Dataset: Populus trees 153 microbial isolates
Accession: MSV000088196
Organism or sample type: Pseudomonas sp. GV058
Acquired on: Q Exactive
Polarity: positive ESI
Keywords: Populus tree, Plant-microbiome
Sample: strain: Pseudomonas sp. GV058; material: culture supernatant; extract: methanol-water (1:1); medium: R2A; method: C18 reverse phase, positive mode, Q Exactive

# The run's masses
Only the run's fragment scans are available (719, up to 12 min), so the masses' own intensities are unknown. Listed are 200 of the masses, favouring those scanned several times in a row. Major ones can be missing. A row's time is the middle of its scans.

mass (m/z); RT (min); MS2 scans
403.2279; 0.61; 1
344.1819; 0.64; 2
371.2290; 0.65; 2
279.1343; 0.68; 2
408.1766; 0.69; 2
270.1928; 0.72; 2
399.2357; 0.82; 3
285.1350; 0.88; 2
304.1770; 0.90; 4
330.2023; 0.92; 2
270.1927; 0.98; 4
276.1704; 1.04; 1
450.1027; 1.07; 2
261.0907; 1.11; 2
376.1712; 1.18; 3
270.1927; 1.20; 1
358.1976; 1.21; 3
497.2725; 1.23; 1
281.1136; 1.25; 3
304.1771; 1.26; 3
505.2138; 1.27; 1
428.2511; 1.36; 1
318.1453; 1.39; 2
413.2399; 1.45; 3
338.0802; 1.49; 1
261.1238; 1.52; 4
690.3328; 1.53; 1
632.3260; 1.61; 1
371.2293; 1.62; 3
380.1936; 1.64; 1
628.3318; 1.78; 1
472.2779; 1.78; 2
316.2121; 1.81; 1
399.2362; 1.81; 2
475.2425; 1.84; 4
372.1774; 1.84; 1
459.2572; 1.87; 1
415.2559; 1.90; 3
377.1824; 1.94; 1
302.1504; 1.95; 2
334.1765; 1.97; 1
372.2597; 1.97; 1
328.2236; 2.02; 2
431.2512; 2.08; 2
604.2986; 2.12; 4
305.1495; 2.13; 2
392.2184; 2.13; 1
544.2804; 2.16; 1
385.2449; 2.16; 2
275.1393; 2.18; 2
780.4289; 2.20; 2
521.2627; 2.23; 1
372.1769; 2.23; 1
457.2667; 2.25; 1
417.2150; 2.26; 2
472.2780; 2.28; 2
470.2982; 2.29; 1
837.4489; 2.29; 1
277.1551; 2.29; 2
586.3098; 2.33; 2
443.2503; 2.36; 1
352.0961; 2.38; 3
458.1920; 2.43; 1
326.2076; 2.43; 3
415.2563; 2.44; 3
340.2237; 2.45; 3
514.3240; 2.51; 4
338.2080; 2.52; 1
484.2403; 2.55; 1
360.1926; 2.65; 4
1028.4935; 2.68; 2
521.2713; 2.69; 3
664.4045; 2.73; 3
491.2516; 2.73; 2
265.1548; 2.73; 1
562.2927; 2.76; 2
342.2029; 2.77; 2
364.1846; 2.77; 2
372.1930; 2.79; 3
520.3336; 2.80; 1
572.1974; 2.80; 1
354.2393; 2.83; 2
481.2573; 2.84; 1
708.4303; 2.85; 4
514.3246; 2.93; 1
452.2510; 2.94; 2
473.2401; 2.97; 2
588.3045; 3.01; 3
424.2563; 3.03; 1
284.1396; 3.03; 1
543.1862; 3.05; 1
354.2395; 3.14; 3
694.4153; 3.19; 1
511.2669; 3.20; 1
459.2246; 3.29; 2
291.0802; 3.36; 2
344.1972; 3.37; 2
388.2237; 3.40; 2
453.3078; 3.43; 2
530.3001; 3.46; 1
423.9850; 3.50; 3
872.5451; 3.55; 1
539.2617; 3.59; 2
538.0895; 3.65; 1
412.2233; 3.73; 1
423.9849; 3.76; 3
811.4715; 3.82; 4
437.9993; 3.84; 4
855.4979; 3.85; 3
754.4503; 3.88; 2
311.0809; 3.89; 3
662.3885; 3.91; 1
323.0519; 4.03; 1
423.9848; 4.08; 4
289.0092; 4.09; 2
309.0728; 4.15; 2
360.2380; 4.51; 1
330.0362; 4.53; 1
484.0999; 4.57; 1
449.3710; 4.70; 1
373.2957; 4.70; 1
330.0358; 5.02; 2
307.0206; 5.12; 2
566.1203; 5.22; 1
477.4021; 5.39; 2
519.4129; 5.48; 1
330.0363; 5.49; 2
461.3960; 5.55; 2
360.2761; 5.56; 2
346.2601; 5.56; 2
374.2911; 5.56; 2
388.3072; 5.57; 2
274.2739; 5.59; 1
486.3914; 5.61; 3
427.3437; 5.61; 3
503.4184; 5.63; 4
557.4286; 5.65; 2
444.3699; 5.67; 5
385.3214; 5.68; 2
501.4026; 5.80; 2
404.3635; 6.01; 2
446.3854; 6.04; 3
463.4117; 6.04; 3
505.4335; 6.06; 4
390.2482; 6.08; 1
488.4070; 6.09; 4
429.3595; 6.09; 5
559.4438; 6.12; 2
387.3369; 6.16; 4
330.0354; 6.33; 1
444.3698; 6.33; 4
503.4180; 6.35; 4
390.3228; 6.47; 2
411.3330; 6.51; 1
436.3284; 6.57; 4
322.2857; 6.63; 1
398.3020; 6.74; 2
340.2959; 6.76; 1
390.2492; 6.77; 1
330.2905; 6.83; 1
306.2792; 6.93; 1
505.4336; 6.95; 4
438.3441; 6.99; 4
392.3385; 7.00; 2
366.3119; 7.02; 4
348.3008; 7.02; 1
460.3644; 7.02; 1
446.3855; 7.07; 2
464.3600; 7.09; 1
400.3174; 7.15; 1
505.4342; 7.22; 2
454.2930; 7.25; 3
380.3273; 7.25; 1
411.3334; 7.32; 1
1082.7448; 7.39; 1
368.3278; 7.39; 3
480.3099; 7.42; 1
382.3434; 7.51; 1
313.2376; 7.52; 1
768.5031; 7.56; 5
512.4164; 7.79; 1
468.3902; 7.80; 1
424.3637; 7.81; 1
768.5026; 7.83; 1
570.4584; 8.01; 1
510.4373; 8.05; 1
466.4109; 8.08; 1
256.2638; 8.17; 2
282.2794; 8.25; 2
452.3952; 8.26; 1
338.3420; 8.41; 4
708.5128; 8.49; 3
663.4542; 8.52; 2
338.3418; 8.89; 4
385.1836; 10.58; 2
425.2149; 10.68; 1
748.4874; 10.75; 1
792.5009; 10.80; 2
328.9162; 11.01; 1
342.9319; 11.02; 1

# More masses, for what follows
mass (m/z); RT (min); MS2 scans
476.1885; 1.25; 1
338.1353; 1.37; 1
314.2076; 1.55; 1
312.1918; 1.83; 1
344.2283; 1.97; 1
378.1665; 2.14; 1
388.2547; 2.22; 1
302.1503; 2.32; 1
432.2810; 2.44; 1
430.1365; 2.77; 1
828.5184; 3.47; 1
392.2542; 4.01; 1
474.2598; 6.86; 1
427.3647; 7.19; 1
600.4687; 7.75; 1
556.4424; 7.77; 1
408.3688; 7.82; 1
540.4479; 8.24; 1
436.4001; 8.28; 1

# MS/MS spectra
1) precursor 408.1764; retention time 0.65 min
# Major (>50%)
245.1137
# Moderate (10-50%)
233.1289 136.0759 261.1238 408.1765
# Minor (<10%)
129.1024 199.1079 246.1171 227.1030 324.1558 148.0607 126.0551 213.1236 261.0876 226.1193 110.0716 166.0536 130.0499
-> [M+H]+ of C19H25N3O7; a weak lead is Tyr-Pro-Glu, NC(Cc1ccc(O)cc1)C(=O)N1CCCC1C(=O)NC(CCC(=O)O)C(=O)O or something close to it. Estimated probability 0.52.
Chance of each structure for C19H25N3O7 [M+H]+: Tyr-Pro-Glu, NC(Cc1ccc(O)cc1)C(=O)N1CCCC1C(=O)NC(CCC(=O)O)C(=O)O (34%) | not listed (66%)
Peak formulas, by exact mass: 408.1765 C19H26N3O7+ precursor | 324.1558 C15H22N3O5+ (loss of C4H4O2) | 261.1238 C14H17N2O3+ | 245.1137 C10H17N2O5+ | 233.1289 C13H17N2O2+ | 227.1030 C10H15N2O4+ | 199.1079 C9H15N2O3+ | 148.0607 C5H10NO4+ | 136.0759 C8H10NO+ | 129.1024 C6H13N2O+

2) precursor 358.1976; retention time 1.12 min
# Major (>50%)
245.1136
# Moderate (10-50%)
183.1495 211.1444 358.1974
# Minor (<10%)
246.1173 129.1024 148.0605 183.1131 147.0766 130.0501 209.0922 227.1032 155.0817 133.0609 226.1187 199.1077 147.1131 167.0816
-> [M+H]+ of C16H27N3O6; a weak lead is Ile-Pro-Glu, CCC(C)C(N)C(=O)N1CCCC1C(=O)NC(CCC(=O)O)C(=O)O or something close to it. Estimated probability 0.52.
Chance of each structure for C16H27N3O6 [M+H]+: Ile-Pro-Glu, CCC(C)C(N)C(=O)N1CCCC1C(=O)NC(CCC(=O)O)C(=O)O (16%) | Leu-Pro-Glu, CC(C)CC(N)C(=O)N1CCCC1C(=O)NC(CCC(=O)O)C(=O)O (10%) | not listed (74%)
Peak formulas, by exact mass: 358.1974 C16H28N3O6+ precursor | 245.1136 C10H17N2O5+ | 211.1444 C11H19N2O2+ | 183.1495 C10H19N2O+ | 183.1131 C9H15N2O2+ | 148.0605 C5H10NO4+ | 129.1024 C6H13N2O+

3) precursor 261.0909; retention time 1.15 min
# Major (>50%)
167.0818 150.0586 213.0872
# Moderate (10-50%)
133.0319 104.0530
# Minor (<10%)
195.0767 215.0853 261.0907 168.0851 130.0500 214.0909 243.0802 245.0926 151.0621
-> [M+H]+ of PyroGlu-Met (C10H16N2O4S); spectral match. C(CC(NC(=O)C1CCC(=O)N1)C(=O)O)SC. Class: Organic acids and derivatives / Carboxylic acids and derivatives.
Peak formulas, by exact mass: 261.0907 C10H17N2O4S+ precursor | 243.0802 C10H15N2O3S+ (loss of H2O) | 215.0853 C9H15N2O2S+ (loss of CH2O2) | 213.0872 C9H13N2O4+ (loss of CH4S) | 195.0767 C9H11N2O3+ | 167.0818 C8H11N2O2+ (loss of C2H6O2S) | 150.0586 C5H12NO2S+ | 133.0319 C5H9O2S+ | 130.0500 C5H8NO3+ | 104.0530 C4H10NS+

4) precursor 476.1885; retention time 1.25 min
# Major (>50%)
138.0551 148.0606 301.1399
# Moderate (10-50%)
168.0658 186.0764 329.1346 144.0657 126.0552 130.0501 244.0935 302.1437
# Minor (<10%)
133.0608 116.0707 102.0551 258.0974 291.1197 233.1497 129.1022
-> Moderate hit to (anNAM)-Ae, CC(=O)NC1C2OCC(O2)C(O)C1OC(C)C(=O)NC(C)C(=O)NC(CCC(=O)O)C(=O)O; C19H29N3O11 as [M+H]+. The formula is firmer than the structure. Belongs to Organic acids and derivatives / Carboxylic acids and derivatives.
Peak formulas, by exact mass: 329.1346 C14H21N2O7+ | 301.1399 C13H21N2O6+ | 258.0974 C11H16NO6+ | 186.0764 C8H12NO4+ | 168.0658 C8H10NO3+ | 148.0606 C5H10NO4+ | 144.0657 C6H10NO3+ | 138.0551 C7H8NO2+ | 130.0501 C5H8NO3+ | 129.1022 C6H13N2O+ | 126.0552 C6H8NO2+ | 116.0707 C5H10NO2+ | 102.0551 C4H8NO2+

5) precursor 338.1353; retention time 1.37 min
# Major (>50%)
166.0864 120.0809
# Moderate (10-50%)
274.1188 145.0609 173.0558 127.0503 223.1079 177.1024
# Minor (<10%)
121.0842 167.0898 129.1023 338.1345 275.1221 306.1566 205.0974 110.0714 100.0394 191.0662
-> [M+H]+ of C15H19N3O6; a weak lead is Asp-Gly-Phe, NC(CC(=O)O)C(=O)NCC(=O)NC(Cc1ccccc1)C(=O)O or something close to it. Estimated probability 0.64.
Peak formulas, by exact mass: 338.1345 C15H20N3O6+ precursor | 274.1188 C14H16N3O3+ (loss of CH2O2 + H2O) | 223.1079 C11H15N2O3+ | 177.1024 C10H13N2O+ | 173.0558 C6H9N2O4+ | 166.0864 C9H12NO2+ | 145.0609 C5H9N2O3+ | 129.1023 C6H13N2O+ | 127.0503 C5H7N2O2+ | 120.0809 C8H10N+

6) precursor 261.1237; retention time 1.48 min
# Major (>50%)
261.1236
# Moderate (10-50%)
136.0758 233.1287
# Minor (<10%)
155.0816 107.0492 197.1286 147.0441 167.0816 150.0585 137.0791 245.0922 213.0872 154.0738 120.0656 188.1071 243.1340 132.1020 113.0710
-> Level 3: C14H16N2O3 | [M+H]+ | cyclo(tyrosyl-prolyl) or isomer | c1(CC2N=C(O)C3CCCN3C2=O)ccc(O)cc1. (Carboxylic acids and derivatives).
Peak formulas, by exact mass: 261.1236 C14H17N2O3+ precursor | 233.1287 C13H17N2O2+ (loss of CO) | 188.1071 C12H14NO+ (loss of C2H3NO2) | 155.0816 C7H11N2O2+ | 147.0441 C9H7O2+ | 136.0758 C8H10NO+ | 113.0710 C5H9N2O+ | 107.0492 C7H7O+

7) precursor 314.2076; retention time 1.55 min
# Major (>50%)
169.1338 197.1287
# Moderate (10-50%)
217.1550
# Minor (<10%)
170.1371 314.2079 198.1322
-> Likely Pro-Val-Val, CC(C)C(NC(=O)C(NC(=O)C1CCCN1)C(C)C)C(=O)O or a close isomer (C15H27N3O4, [M+H]+). Estimated probability 0.79. Likely class: Polypeptides.
Peak formulas, by exact mass: 314.2079 C15H28N3O4+ precursor | 217.1550 C10H21N2O3+ (loss of C5H7NO) | 197.1287 C10H17N2O2+ | 169.1338 C9H17N2O+

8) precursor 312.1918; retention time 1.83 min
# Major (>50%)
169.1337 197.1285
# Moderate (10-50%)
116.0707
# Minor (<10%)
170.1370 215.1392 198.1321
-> [M+H]+ of C15H25N3O4; a weak lead is Pro-Val-Pro, CC(C)C(NC(=O)C1CCCN1)C(=O)N1CCCC1C(=O)O or something close to it. Estimated probability 0.52. Likely class: Carboxylic acids and derivatives.
Chance of each structure for C15H25N3O4 [M+H]+: Pro-Val-Pro, CC(C)C(NC(=O)C1CCCN1)C(=O)N1CCCC1C(=O)O (30%) | Val-pro-pro, CC(C)C(N)C(=O)N1CCCC1C(=O)N1CCCC1C(=O)O (11%) | not listed (59%)
Peak formulas, by exact mass: 197.1285 C10H17N2O2+ | 169.1337 C9H17N2O+ | 116.0707 C5H10NO2+

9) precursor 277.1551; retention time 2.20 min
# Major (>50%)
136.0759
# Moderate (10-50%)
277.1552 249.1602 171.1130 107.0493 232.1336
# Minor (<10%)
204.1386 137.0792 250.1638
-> C15H20N2O3, [M+H]+: Cyclo(Tyr-Leu) or an isomer (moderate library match). CC(C)CC1NC(=O)C(Cc2ccc(O)cc2)NC1=O. (Organic acids and derivatives > Carboxylic acids and derivatives).
Peak formulas, by exact mass: 277.1552 C15H21N2O3+ precursor | 249.1602 C14H21N2O2+ (loss of CO) | 232.1336 C14H18NO2+ (loss of CH3NO) | 171.1130 C8H15N2O2+ | 136.0759 C8H10NO+ | 107.0493 C7H7O+

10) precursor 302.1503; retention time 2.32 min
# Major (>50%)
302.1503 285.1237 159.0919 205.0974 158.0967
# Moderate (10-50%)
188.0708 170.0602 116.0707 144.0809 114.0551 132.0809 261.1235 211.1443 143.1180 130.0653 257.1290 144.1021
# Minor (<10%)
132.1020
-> [M+H]+ of C16H19N3O3; a weak lead is trp-pro, NC(Cc1c[nH]c2ccccc12)C(=O)N1CCCC1C(=O)O or something close to it. Estimated probability 0.68. Likely class: Carboxylic acids and derivatives.
Peak formulas, by exact mass: 302.1503 C16H20N3O3+ precursor | 285.1237 C16H17N2O3+ (loss of NH3) | 261.1235 C14H17N2O3+ (loss of C2H3N) | 257.1290 C15H17N2O2+ (loss of CH3NO) | 205.0974 C11H13N2O2+ (loss of C5H7NO) | 188.0708 C11H10NO2+ | 170.0602 C11H8NO+ | 159.0919 C10H11N2+ | 158.0967 C11H12N+ | 144.1021 C7H14NO2+ | 144.0809 C10H10N+ | 143.1180 C7H15N2O+ | 132.1020 C6H14NO2+ | 132.0809 C9H10N+ | 130.0653 C9H8N+ | 116.0707 C5H10NO2+ | 114.0551 C5H8NO2+

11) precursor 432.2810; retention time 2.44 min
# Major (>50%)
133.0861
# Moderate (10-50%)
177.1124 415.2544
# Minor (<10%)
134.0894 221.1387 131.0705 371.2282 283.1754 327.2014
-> Nonaethylene glycol, OCCOCCOCCOCCOCCOCCOCCOCCOCCO; C18H38O10, [M+NH4]+. No standard was run. Estimated probability 0.92. Likely class: Organooxygen compounds.
Chance of each structure for C18H38O10 [M+NH4]+: Nonaethylene glycol, OCCOCCOCCOCCOCCOCCOCCOCCOCCO (92%) | not listed (8%)
Peak formulas, by exact mass: 415.2544 C18H39O10+ (loss of NH3) | 221.1387 C10H21O5+ | 177.1124 C8H17O4+ | 133.0861 C6H13O3+

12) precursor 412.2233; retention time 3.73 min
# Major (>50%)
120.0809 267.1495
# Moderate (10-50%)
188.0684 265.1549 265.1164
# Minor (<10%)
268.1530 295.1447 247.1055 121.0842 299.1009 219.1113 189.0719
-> Likely Phe-Phe-Val, CC(C)C(NC(=O)C(Cc1ccccc1)NC(=O)C(N)Cc1ccccc1)C(=O)O or a close isomer (C23H29N3O4, [M+H]+). Estimated probability 0.73. Likely class: Carboxylic acids and derivatives.
Peak formulas, by exact mass: 295.1447 C18H19N2O2+ | 267.1495 C17H19N2O+ | 265.1549 C14H21N2O3+ | 120.0809 C8H10N+

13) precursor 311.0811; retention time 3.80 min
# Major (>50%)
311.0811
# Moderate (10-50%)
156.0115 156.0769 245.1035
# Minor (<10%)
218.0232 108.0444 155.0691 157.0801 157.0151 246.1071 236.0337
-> Putatively Sulfadimethoxine (C12H14N4O4S, [M+H]+): c1(N)ccc(S(=O)(=O)Nc2cc(OC)nc(OC)n2)cc1. Compound class: Benzenoids > Benzene and substituted derivatives.
Peak formulas, by exact mass: 311.0811 C12H15N4O4S+ precursor | 245.1035 C12H13N4O2+ (loss of H2O2S) | 218.0232 C6H8N3O4S+ (loss of C6H7N) | 156.0769 C6H10N3O2+ | 156.0115 C6H6NO2S+ | 108.0444 C6H6NO+

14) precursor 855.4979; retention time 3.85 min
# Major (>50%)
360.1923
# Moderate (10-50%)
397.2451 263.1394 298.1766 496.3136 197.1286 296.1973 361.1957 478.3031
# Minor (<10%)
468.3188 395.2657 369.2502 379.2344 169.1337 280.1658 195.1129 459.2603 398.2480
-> [M+H]+ of C43H66N8O10; a weak lead is CC(C)C(NC(=O)C(NC(=O)C1CCCN1C(=O)C(N)C(C)O)C(C)C)C(=O)NC(C(=O)N1CCCC1C(=O)N1CCCC1C(=O)NC(Cc1ccccc1)C(=O)O)C(C)C or something close to it. Estimated probability 0.63. Likely class: Polypeptides.
Peak formulas, by exact mass: 296.1973 C15H26N3O3+ | 280.1658 C14H22N3O3+ | 263.1394 C14H19N2O3+ | 197.1286 C10H17N2O2+ | 169.1337 C9H17N2O+

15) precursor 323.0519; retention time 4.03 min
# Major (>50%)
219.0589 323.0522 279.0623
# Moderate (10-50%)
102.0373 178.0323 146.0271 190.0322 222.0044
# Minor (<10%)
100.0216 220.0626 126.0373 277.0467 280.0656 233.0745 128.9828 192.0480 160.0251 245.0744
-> [M+H]+ of C14H14N2O3S2, probably CN1C(C(=O)O)CSC1c1csc(-c2ccccc2O)n1. Estimated probability 0.72. Likely class: Carboxylic acids and derivatives.
Chance of each structure for C14H14N2O3S2 [M+H]+: CN1C(C(=O)O)CSC1c1csc(-c2ccccc2O)n1 (72%) | not listed (28%)
Peak formulas, by exact mass: 323.0522 C14H15N2O3S2+ precursor | 279.0623 C13H15N2OS2+ (loss of CO2) | 277.0467 C13H13N2OS2+ (loss of CH2O2) | 233.0745 C12H13N2OS+ (loss of C2H2O2S) | 222.0044 C10H8NOS2+ | 219.0589 C11H11N2OS+ | 190.0322 C10H8NOS+ | 178.0323 C9H8NOS+ | 146.0271 C5H8NO2S+ | 126.0373 C6H8NS+ | 102.0373 C4H8NS+ | 100.0216 C4H6NS+

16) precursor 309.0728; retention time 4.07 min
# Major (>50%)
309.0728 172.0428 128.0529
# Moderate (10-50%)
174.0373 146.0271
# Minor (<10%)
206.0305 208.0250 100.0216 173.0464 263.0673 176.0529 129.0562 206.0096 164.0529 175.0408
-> Tentatively CN1C(C(=O)O)CSC1C1CSC(c2ccccc2)=N1 (C14H16N2O2S2, [M+H]+). Estimated probability 0.60. Likely class: Carboxylic acids and derivatives.
Chance of each structure for C14H16N2O2S2 [M+H]+: CN1C(C(=O)O)CSC1C1CSC(c2ccccc2)=N1 (60%) | not listed (40%)
Peak formulas, by exact mass: 309.0728 C14H17N2O2S2+ precursor | 208.0250 C10H10NS2+ | 206.0305 C7H12NO2S2+ | 174.0373 C10H8NS+ | 172.0428 C7H10NO2S+ | 146.0271 C5H8NO2S+ | 128.0529 C6H10NS+ | 100.0216 C4H6NS+

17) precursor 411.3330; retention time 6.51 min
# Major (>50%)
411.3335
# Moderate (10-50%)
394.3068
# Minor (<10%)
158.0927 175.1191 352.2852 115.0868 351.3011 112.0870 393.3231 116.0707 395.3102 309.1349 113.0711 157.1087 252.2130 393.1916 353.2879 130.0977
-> A weak lead: FA 16:1 amide of arginine, C22H42N4O3, [M+H]+. Estimated probability 0.65.
Peak formulas, by exact mass: 411.3335 C22H43N4O3+ precursor | 394.3068 C22H40N3O3+ (loss of NH3) | 393.3231 C22H41N4O2+ (loss of H2O) | 352.2852 C21H38NO3+ (loss of CH5N3) | 351.3011 C21H39N2O2+ (loss of CH4N2O) | 175.1191 C6H15N4O2+ | 158.0927 C6H12N3O2+ | 157.1087 C6H13N4O+ | 130.0977 C5H12N3O+ | 116.0707 C5H10NO2+ | 115.0868 C5H11N2O+ | 113.0711 C5H9N2O+ | 112.0870 C5H10N3+

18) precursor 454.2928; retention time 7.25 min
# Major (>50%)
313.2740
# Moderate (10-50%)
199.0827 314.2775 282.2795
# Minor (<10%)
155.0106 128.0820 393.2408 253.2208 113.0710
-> lysophosphatidylethanolamine; LPE 16:0; C21H44NO7P; [M+H]+.
Peak formulas, by exact mass: 313.2740 C19H37O3+ | 282.2795 C18H36NO+ | 155.0106 C3H8O5P+

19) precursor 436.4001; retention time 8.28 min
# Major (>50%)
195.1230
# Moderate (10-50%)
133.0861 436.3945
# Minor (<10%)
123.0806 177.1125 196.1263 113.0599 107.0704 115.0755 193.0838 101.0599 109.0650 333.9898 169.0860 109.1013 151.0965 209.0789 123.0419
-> [M+NH4]+ of C24H50O5; a weak lead is 2-[2-[2-(2-hexadecoxyethoxy)ethoxy]ethoxy]ethanol, CCCCCCCCCCCCCCCCOCCOCCOCCOCCO or something close to it. Estimated probability 0.68. Likely class: Organooxygen compounds.
Peak formulas, by exact mass: 195.1230 C8H19O5+ | 123.0806 C8H11O+ | 115.0755 C6H11O2+ | 113.0599 C6H9O2+ | 107.0704 C4H11O3+ | 101.0599 C5H9O2+

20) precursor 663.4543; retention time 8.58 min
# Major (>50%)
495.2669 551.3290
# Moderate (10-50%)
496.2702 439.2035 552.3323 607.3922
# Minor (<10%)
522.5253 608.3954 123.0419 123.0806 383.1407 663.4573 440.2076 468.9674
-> [M+H]+ of C42H63O4P, probably Tris(2,4-di-tert-butylphenyl)phosphate, CC(C)(C)c1ccc(OP(=O)(Oc2ccc(C(C)(C)C)cc2C(C)(C)C)Oc2ccc(C(C)(C)C)cc2C(C)(C)C)c(C(C)(C)C)c1. Estimated probability 0.83. Likely class: Organic phosphoric acids and derivatives.
Chance of each structure for C42H63O4P [M+H]+: Tris(2,4-di-tert-butylphenyl)phosphate, CC(C)(C)c1ccc(OP(=O)(Oc2ccc(C(C)(C)C)cc2C(C)(C)C)Oc2ccc(C(C)(C)C)cc2C(C)(C)C)c(C(C)(C)C)c1 (83%) | not listed (17%)
Peak formulas, by exact mass: 663.4573 C42H64O4P+ precursor | 607.3922 C38H56O4P+ (loss of C4H8) | 551.3290 C34H48O4P+ | 495.2669 C30H40O4P+ | 439.2035 C26H32O4P+

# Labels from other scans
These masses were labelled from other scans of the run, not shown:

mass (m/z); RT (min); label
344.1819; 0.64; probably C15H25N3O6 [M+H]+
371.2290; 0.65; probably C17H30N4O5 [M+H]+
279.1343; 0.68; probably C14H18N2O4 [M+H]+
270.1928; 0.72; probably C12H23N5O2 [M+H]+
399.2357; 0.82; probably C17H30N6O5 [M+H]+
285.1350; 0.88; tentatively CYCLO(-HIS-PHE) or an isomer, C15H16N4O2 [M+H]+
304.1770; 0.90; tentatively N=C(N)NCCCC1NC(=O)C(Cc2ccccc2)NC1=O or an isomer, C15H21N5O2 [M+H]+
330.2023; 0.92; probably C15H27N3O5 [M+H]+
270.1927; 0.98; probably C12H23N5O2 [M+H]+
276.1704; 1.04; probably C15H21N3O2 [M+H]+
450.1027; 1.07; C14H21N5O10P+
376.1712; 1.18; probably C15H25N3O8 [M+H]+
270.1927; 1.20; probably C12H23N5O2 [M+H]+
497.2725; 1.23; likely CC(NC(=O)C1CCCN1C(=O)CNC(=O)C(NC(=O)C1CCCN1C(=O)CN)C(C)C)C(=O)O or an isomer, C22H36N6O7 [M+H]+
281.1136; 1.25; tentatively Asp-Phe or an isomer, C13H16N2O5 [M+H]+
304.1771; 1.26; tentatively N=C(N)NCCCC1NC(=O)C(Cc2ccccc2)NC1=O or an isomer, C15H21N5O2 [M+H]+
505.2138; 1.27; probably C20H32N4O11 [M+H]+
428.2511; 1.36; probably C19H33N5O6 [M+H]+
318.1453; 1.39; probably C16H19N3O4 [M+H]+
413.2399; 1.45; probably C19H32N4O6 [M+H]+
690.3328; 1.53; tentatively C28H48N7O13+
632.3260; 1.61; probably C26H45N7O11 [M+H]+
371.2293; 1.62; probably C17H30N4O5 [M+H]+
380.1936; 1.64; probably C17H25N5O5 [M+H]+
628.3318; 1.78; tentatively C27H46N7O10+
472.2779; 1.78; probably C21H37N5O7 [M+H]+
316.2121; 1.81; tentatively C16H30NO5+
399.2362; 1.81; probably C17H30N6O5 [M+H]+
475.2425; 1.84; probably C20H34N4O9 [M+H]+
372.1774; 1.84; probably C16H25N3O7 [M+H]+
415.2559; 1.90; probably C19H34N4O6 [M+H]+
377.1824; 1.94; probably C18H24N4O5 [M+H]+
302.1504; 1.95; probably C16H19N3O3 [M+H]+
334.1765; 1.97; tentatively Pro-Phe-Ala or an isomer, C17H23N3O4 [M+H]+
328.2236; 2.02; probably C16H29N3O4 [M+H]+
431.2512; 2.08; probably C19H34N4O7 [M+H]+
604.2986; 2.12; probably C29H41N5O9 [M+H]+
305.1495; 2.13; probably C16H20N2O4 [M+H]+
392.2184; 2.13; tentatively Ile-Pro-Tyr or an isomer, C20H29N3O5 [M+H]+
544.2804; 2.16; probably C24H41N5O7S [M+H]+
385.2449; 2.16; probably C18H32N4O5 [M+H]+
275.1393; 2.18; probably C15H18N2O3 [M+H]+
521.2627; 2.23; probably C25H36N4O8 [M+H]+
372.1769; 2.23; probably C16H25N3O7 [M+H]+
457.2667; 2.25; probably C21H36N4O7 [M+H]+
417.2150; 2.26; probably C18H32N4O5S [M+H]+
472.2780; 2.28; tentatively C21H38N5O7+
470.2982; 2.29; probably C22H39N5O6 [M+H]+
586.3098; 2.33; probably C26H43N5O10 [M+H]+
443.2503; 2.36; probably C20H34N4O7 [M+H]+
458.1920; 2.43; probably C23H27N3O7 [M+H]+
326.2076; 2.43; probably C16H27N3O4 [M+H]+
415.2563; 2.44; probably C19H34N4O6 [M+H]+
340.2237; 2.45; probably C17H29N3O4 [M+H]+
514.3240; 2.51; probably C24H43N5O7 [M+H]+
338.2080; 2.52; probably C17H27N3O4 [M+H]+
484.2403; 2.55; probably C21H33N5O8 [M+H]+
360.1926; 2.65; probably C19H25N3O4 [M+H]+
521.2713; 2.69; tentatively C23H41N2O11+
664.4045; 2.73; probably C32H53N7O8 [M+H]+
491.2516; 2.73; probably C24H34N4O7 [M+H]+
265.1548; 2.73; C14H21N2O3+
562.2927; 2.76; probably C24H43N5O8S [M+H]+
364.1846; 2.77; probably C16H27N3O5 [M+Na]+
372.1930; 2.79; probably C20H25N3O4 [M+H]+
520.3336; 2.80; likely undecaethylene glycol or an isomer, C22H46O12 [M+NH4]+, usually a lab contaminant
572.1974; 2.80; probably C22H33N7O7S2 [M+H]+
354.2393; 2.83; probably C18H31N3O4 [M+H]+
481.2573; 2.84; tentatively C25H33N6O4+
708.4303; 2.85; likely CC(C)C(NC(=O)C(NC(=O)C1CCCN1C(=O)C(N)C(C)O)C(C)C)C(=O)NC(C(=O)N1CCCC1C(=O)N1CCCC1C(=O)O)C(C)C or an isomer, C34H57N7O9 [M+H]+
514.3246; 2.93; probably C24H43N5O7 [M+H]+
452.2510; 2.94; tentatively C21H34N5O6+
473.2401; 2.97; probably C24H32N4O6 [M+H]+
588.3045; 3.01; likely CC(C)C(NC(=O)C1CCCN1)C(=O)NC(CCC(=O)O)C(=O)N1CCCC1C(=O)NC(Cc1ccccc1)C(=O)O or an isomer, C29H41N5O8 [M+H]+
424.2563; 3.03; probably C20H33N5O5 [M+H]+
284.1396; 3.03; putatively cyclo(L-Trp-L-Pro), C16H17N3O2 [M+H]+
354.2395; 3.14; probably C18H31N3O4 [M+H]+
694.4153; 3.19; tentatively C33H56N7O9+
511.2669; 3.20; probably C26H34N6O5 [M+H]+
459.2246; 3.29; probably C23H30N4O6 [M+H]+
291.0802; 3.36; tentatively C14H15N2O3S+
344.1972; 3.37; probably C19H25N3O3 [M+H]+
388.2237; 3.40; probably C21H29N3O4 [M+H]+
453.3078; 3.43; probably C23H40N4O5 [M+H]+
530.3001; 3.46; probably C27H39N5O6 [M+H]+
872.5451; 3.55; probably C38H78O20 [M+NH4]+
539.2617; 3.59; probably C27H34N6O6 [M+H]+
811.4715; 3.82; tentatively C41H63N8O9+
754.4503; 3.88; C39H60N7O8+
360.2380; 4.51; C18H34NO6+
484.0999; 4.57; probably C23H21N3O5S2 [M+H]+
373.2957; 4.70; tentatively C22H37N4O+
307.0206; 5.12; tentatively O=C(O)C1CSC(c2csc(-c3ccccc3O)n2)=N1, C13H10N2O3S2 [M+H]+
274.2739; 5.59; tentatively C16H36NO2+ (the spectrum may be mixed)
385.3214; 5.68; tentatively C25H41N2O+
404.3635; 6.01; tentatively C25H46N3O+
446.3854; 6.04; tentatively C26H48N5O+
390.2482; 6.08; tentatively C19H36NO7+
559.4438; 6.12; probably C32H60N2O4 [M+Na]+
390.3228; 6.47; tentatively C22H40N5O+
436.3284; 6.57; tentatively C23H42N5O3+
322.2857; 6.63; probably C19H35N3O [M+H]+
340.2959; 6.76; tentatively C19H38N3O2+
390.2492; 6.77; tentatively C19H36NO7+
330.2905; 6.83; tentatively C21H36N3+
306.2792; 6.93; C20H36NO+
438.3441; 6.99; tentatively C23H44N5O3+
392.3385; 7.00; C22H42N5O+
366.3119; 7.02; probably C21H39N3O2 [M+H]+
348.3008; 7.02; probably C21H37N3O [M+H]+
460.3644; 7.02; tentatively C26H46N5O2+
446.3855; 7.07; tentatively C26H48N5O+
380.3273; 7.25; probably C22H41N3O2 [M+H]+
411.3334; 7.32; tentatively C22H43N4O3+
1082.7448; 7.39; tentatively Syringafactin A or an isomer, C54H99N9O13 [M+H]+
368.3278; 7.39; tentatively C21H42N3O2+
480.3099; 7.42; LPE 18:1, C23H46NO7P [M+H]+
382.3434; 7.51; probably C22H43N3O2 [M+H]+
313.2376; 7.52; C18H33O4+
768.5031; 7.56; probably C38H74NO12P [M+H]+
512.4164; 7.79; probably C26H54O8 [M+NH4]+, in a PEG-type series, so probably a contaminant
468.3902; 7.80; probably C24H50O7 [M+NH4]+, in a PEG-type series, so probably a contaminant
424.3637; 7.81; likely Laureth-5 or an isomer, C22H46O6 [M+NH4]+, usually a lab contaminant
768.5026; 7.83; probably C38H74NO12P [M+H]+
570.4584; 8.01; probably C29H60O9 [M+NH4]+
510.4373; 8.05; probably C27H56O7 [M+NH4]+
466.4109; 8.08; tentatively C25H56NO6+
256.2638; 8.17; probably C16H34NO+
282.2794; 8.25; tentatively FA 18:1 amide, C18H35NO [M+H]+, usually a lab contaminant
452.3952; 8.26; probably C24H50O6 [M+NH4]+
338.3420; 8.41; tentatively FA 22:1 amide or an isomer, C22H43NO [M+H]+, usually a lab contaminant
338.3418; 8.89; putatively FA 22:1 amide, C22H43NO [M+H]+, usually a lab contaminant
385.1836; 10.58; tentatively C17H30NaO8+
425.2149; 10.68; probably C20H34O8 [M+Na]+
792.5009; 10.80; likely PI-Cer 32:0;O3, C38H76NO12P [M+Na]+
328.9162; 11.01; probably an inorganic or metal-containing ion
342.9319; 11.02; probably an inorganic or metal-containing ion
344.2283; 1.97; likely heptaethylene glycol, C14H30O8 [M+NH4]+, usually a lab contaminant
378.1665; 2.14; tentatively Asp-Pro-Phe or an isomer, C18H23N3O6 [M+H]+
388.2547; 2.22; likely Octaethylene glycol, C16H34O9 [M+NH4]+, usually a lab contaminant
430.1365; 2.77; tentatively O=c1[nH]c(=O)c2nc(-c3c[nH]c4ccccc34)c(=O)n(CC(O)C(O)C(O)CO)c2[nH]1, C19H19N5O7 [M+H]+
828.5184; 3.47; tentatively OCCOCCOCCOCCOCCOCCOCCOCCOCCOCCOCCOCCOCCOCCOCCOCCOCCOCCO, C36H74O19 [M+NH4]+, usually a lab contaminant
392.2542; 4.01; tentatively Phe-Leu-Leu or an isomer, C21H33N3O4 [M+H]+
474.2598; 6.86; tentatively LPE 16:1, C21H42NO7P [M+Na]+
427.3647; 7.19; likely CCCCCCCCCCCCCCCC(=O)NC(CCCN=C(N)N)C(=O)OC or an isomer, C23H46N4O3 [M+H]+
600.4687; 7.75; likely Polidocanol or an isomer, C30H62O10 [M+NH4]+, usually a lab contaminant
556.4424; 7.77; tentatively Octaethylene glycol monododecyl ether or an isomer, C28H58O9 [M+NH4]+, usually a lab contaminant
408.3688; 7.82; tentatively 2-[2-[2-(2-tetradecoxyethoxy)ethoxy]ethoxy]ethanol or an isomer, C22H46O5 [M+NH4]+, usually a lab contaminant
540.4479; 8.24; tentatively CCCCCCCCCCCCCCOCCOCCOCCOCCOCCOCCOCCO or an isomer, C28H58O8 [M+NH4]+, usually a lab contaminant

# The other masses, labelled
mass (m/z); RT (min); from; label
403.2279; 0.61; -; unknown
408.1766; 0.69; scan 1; tentatively Tyr-Pro-Glu or an isomer, C19H25N3O7 [M+H]+
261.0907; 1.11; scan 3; putatively PyroGlu-Met, C10H16N2O4S [M+H]+
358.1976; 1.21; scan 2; tentatively Ile-Pro-Glu or an isomer, C16H27N3O6 [M+H]+
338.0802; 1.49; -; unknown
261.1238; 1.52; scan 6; tentatively cyclo(tyrosyl-prolyl) or an isomer, C14H16N2O3 [M+H]+
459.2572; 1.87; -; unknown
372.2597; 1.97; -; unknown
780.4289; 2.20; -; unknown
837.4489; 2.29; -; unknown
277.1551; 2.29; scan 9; tentatively Cyclo(Tyr-Leu) or an isomer, C15H20N2O3 [M+H]+
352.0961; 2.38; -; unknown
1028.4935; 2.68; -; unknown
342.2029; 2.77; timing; probably [M+H]+ of the molecule that gives 364.1846 (C16H27N3O5)
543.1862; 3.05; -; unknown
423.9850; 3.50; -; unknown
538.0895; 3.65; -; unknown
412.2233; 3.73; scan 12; likely Phe-Phe-Val or an isomer, C23H29N3O4 [M+H]+
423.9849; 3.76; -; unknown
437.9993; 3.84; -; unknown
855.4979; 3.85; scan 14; tentatively CC(C)C(NC(=O)C(NC(=O)C1CCCN1C(=O)C(N)C(C)O)C(C)C)C(=O)NC(C(=O)N1CCCC1C(=O)N1CCCC1C(=O)NC(Cc1ccccc1)C(=O)O)C(C)C or an isomer, C43H66N8O10 [M+H]+
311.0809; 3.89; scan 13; putatively Sulfadimethoxine, C12H14N4O4S [M+H]+, often an added standard
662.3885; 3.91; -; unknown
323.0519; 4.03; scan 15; likely CN1C(C(=O)O)CSC1c1csc(-c2ccccc2O)n1, C14H14N2O3S2 [M+H]+
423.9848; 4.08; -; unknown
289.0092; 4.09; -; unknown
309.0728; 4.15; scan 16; tentatively CN1C(C(=O)O)CSC1C1CSC(c2ccccc2)=N1, C14H16N2O2S2 [M+H]+
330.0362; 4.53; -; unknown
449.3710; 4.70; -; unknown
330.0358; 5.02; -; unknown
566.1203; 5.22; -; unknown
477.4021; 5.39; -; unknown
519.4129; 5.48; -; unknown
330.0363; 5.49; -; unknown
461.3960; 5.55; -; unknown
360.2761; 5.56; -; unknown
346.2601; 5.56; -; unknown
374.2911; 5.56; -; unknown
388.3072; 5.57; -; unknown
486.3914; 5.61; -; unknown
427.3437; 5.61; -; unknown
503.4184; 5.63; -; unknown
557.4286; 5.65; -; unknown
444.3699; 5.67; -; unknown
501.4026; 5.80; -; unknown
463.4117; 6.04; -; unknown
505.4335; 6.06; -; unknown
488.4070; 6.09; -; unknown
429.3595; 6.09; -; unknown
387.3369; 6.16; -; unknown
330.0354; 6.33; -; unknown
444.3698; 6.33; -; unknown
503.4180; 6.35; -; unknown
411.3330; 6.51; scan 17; tentatively FA 16:1 amide of arginine, C22H42N4O3 [M+H]+
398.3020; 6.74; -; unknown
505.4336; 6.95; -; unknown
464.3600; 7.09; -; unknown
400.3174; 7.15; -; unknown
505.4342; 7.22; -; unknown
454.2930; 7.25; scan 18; LPE 16:0, C21H44NO7P [M+H]+
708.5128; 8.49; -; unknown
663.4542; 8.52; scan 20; likely Tris(2,4-di-tert-butylphenyl)phosphate, C42H63O4P [M+H]+, usually a lab contaminant
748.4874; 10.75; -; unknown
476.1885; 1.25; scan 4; tentatively (anNAM)-Ae or an isomer, C19H29N3O11 [M+H]+
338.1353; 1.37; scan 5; tentatively Asp-Gly-Phe or an isomer, C15H19N3O6 [M+H]+
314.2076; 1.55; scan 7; likely Pro-Val-Val or an isomer, C15H27N3O4 [M+H]+
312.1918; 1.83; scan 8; tentatively Pro-Val-Pro or an isomer, C15H25N3O4 [M+H]+
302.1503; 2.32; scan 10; tentatively trp-pro or an isomer, C16H19N3O3 [M+H]+
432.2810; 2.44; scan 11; Nonaethylene glycol, C18H38O10 [M+NH4]+, usually a lab contaminant
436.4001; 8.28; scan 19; tentatively 2-[2-[2-(2-hexadecoxyethoxy)ethoxy]ethoxy]ethanol or an isomer, C24H50O5 [M+NH4]+, usually a lab contaminant

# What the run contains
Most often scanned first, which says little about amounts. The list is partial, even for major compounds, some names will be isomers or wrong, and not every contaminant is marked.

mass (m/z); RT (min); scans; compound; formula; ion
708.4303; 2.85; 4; likely CC(C)C(NC(=O)C(NC(=O)C1CCCN1C(=O)C(N)C(C)O)C(C)C)C(=O)NC(C(=O)N1CCCC1C(=O)N1CCCC1C(=O)O)C(C)C or an isomer; C34H57N7O9; [M+H]+
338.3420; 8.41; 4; tentatively FA 22:1 amide or an isomer, usually a lab contaminant; C22H43NO; [M+H]+
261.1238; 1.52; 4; tentatively cyclo(tyrosyl-prolyl) or an isomer; C14H16N2O3; [M+H]+
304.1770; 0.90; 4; tentatively N=C(N)NCCCC1NC(=O)C(Cc2ccccc2)NC1=O or an isomer; C15H21N5O2; [M+H]+
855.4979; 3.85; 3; tentatively CC(C)C(NC(=O)C(NC(=O)C1CCCN1C(=O)C(N)C(C)O)C(C)C)C(=O)NC(C(=O)N1CCCC1C(=O)N1CCCC1C(=O)NC(Cc1ccccc1)C(=O)O)C(C)C or an isomer; C43H66N8O10; [M+H]+
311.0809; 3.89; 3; putatively Sulfadimethoxine, often an added standard; C12H14N4O4S; [M+H]+
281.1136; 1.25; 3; tentatively Asp-Phe or an isomer; C13H16N2O5; [M+H]+
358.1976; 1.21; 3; tentatively Ile-Pro-Glu or an isomer; C16H27N3O6; [M+H]+
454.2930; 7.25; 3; LPE 16:0; C21H44NO7P; [M+H]+
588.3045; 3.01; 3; likely CC(C)C(NC(=O)C1CCCN1)C(=O)NC(CCC(=O)O)C(=O)N1CCCC1C(=O)NC(Cc1ccccc1)C(=O)O or an isomer; C29H41N5O8; [M+H]+
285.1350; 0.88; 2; tentatively CYCLO(-HIS-PHE) or an isomer; C15H16N4O2; [M+H]+
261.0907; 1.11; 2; putatively PyroGlu-Met; C10H16N2O4S; [M+H]+
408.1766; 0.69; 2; tentatively Tyr-Pro-Glu or an isomer; C19H25N3O7; [M+H]+
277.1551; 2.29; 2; tentatively Cyclo(Tyr-Leu) or an isomer; C15H20N2O3; [M+H]+
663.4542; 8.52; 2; likely Tris(2,4-di-tert-butylphenyl)phosphate, usually a lab contaminant; C42H63O4P; [M+H]+
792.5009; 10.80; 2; likely PI-Cer 32:0;O3; C38H76NO12P; [M+Na]+
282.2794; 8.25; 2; tentatively FA 18:1 amide, usually a lab contaminant; C18H35NO; [M+H]+
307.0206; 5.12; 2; tentatively O=C(O)C1CSC(c2csc(-c3ccccc3O)n2)=N1; C13H10N2O3S2; [M+H]+
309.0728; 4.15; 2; tentatively CN1C(C(=O)O)CSC1C1CSC(c2ccccc2)=N1; C14H16N2O2S2; [M+H]+
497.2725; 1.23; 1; likely CC(NC(=O)C1CCCN1C(=O)CNC(=O)C(NC(=O)C1CCCN1C(=O)CN)C(C)C)C(=O)O or an isomer; C22H36N6O7; [M+H]+
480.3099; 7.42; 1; LPE 18:1; C23H46NO7P; [M+H]+
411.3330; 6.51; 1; tentatively FA 16:1 amide of arginine; C22H42N4O3; [M+H]+
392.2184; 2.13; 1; tentatively Ile-Pro-Tyr or an isomer; C20H29N3O5; [M+H]+
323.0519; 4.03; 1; likely CN1C(C(=O)O)CSC1c1csc(-c2ccccc2O)n1; C14H14N2O3S2; [M+H]+
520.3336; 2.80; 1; likely undecaethylene glycol or an isomer, usually a lab contaminant; C22H46O12; [M+NH4]+
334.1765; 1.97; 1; tentatively Pro-Phe-Ala or an isomer; C17H23N3O4; [M+H]+
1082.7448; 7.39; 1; tentatively Syringafactin A or an isomer; C54H99N9O13; [M+H]+
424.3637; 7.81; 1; likely Laureth-5 or an isomer, usually a lab contaminant; C22H46O6; [M+NH4]+
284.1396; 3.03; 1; putatively cyclo(L-Trp-L-Pro); C16H17N3O2; [M+H]+
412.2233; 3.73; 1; likely Phe-Phe-Val or an isomer; C23H29N3O4; [M+H]+
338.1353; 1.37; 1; tentatively Asp-Gly-Phe or an isomer; C15H19N3O6; [M+H]+
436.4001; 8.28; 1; tentatively 2-[2-[2-(2-hexadecoxyethoxy)ethoxy]ethoxy]ethanol or an isomer, usually a lab contaminant; C24H50O5; [M+NH4]+
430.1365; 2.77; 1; tentatively O=c1[nH]c(=O)c2nc(-c3c[nH]c4ccccc34)c(=O)n(CC(O)C(O)C(O)CO)c2[nH]1; C19H19N5O7; [M+H]+
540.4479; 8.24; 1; tentatively CCCCCCCCCCCCCCOCCOCCOCCOCCOCCOCCOCCO or an isomer, usually a lab contaminant; C28H58O8; [M+NH4]+
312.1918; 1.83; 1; tentatively Pro-Val-Pro or an isomer; C15H25N3O4; [M+H]+
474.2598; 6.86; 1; tentatively LPE 16:1; C21H42NO7P; [M+Na]+
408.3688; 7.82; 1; tentatively 2-[2-[2-(2-tetradecoxyethoxy)ethoxy]ethoxy]ethanol or an isomer, usually a lab contaminant; C22H46O5; [M+NH4]+
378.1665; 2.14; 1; tentatively Asp-Pro-Phe or an isomer; C18H23N3O6; [M+H]+
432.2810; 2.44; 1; Nonaethylene glycol, usually a lab contaminant; C18H38O10; [M+NH4]+
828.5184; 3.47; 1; tentatively OCCOCCOCCOCCOCCOCCOCCOCCOCCOCCOCCOCCOCCOCCOCCOCCOCCOCCO, usually a lab contaminant; C36H74O19; [M+NH4]+
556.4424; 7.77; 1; tentatively Octaethylene glycol monododecyl ether or an isomer, usually a lab contaminant; C28H58O9; [M+NH4]+
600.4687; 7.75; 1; likely Polidocanol or an isomer, usually a lab contaminant; C30H62O10; [M+NH4]+
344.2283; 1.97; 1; likely heptaethylene glycol, usually a lab contaminant; C14H30O8; [M+NH4]+
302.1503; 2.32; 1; tentatively trp-pro or an isomer; C16H19N3O3; [M+H]+
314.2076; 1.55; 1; likely Pro-Val-Val or an isomer; C15H27N3O4; [M+H]+
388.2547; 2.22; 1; likely Octaethylene glycol, usually a lab contaminant; C16H34O9; [M+NH4]+
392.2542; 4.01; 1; tentatively Phe-Leu-Leu or an isomer; C21H33N3O4; [M+H]+
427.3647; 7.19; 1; likely CCCCCCCCCCCCCCCC(=O)NC(CCCN=C(N)N)C(=O)OC or an isomer; C23H46N4O3; [M+H]+
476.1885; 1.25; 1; tentatively (anNAM)-Ae or an isomer; C19H29N3O11; [M+H]+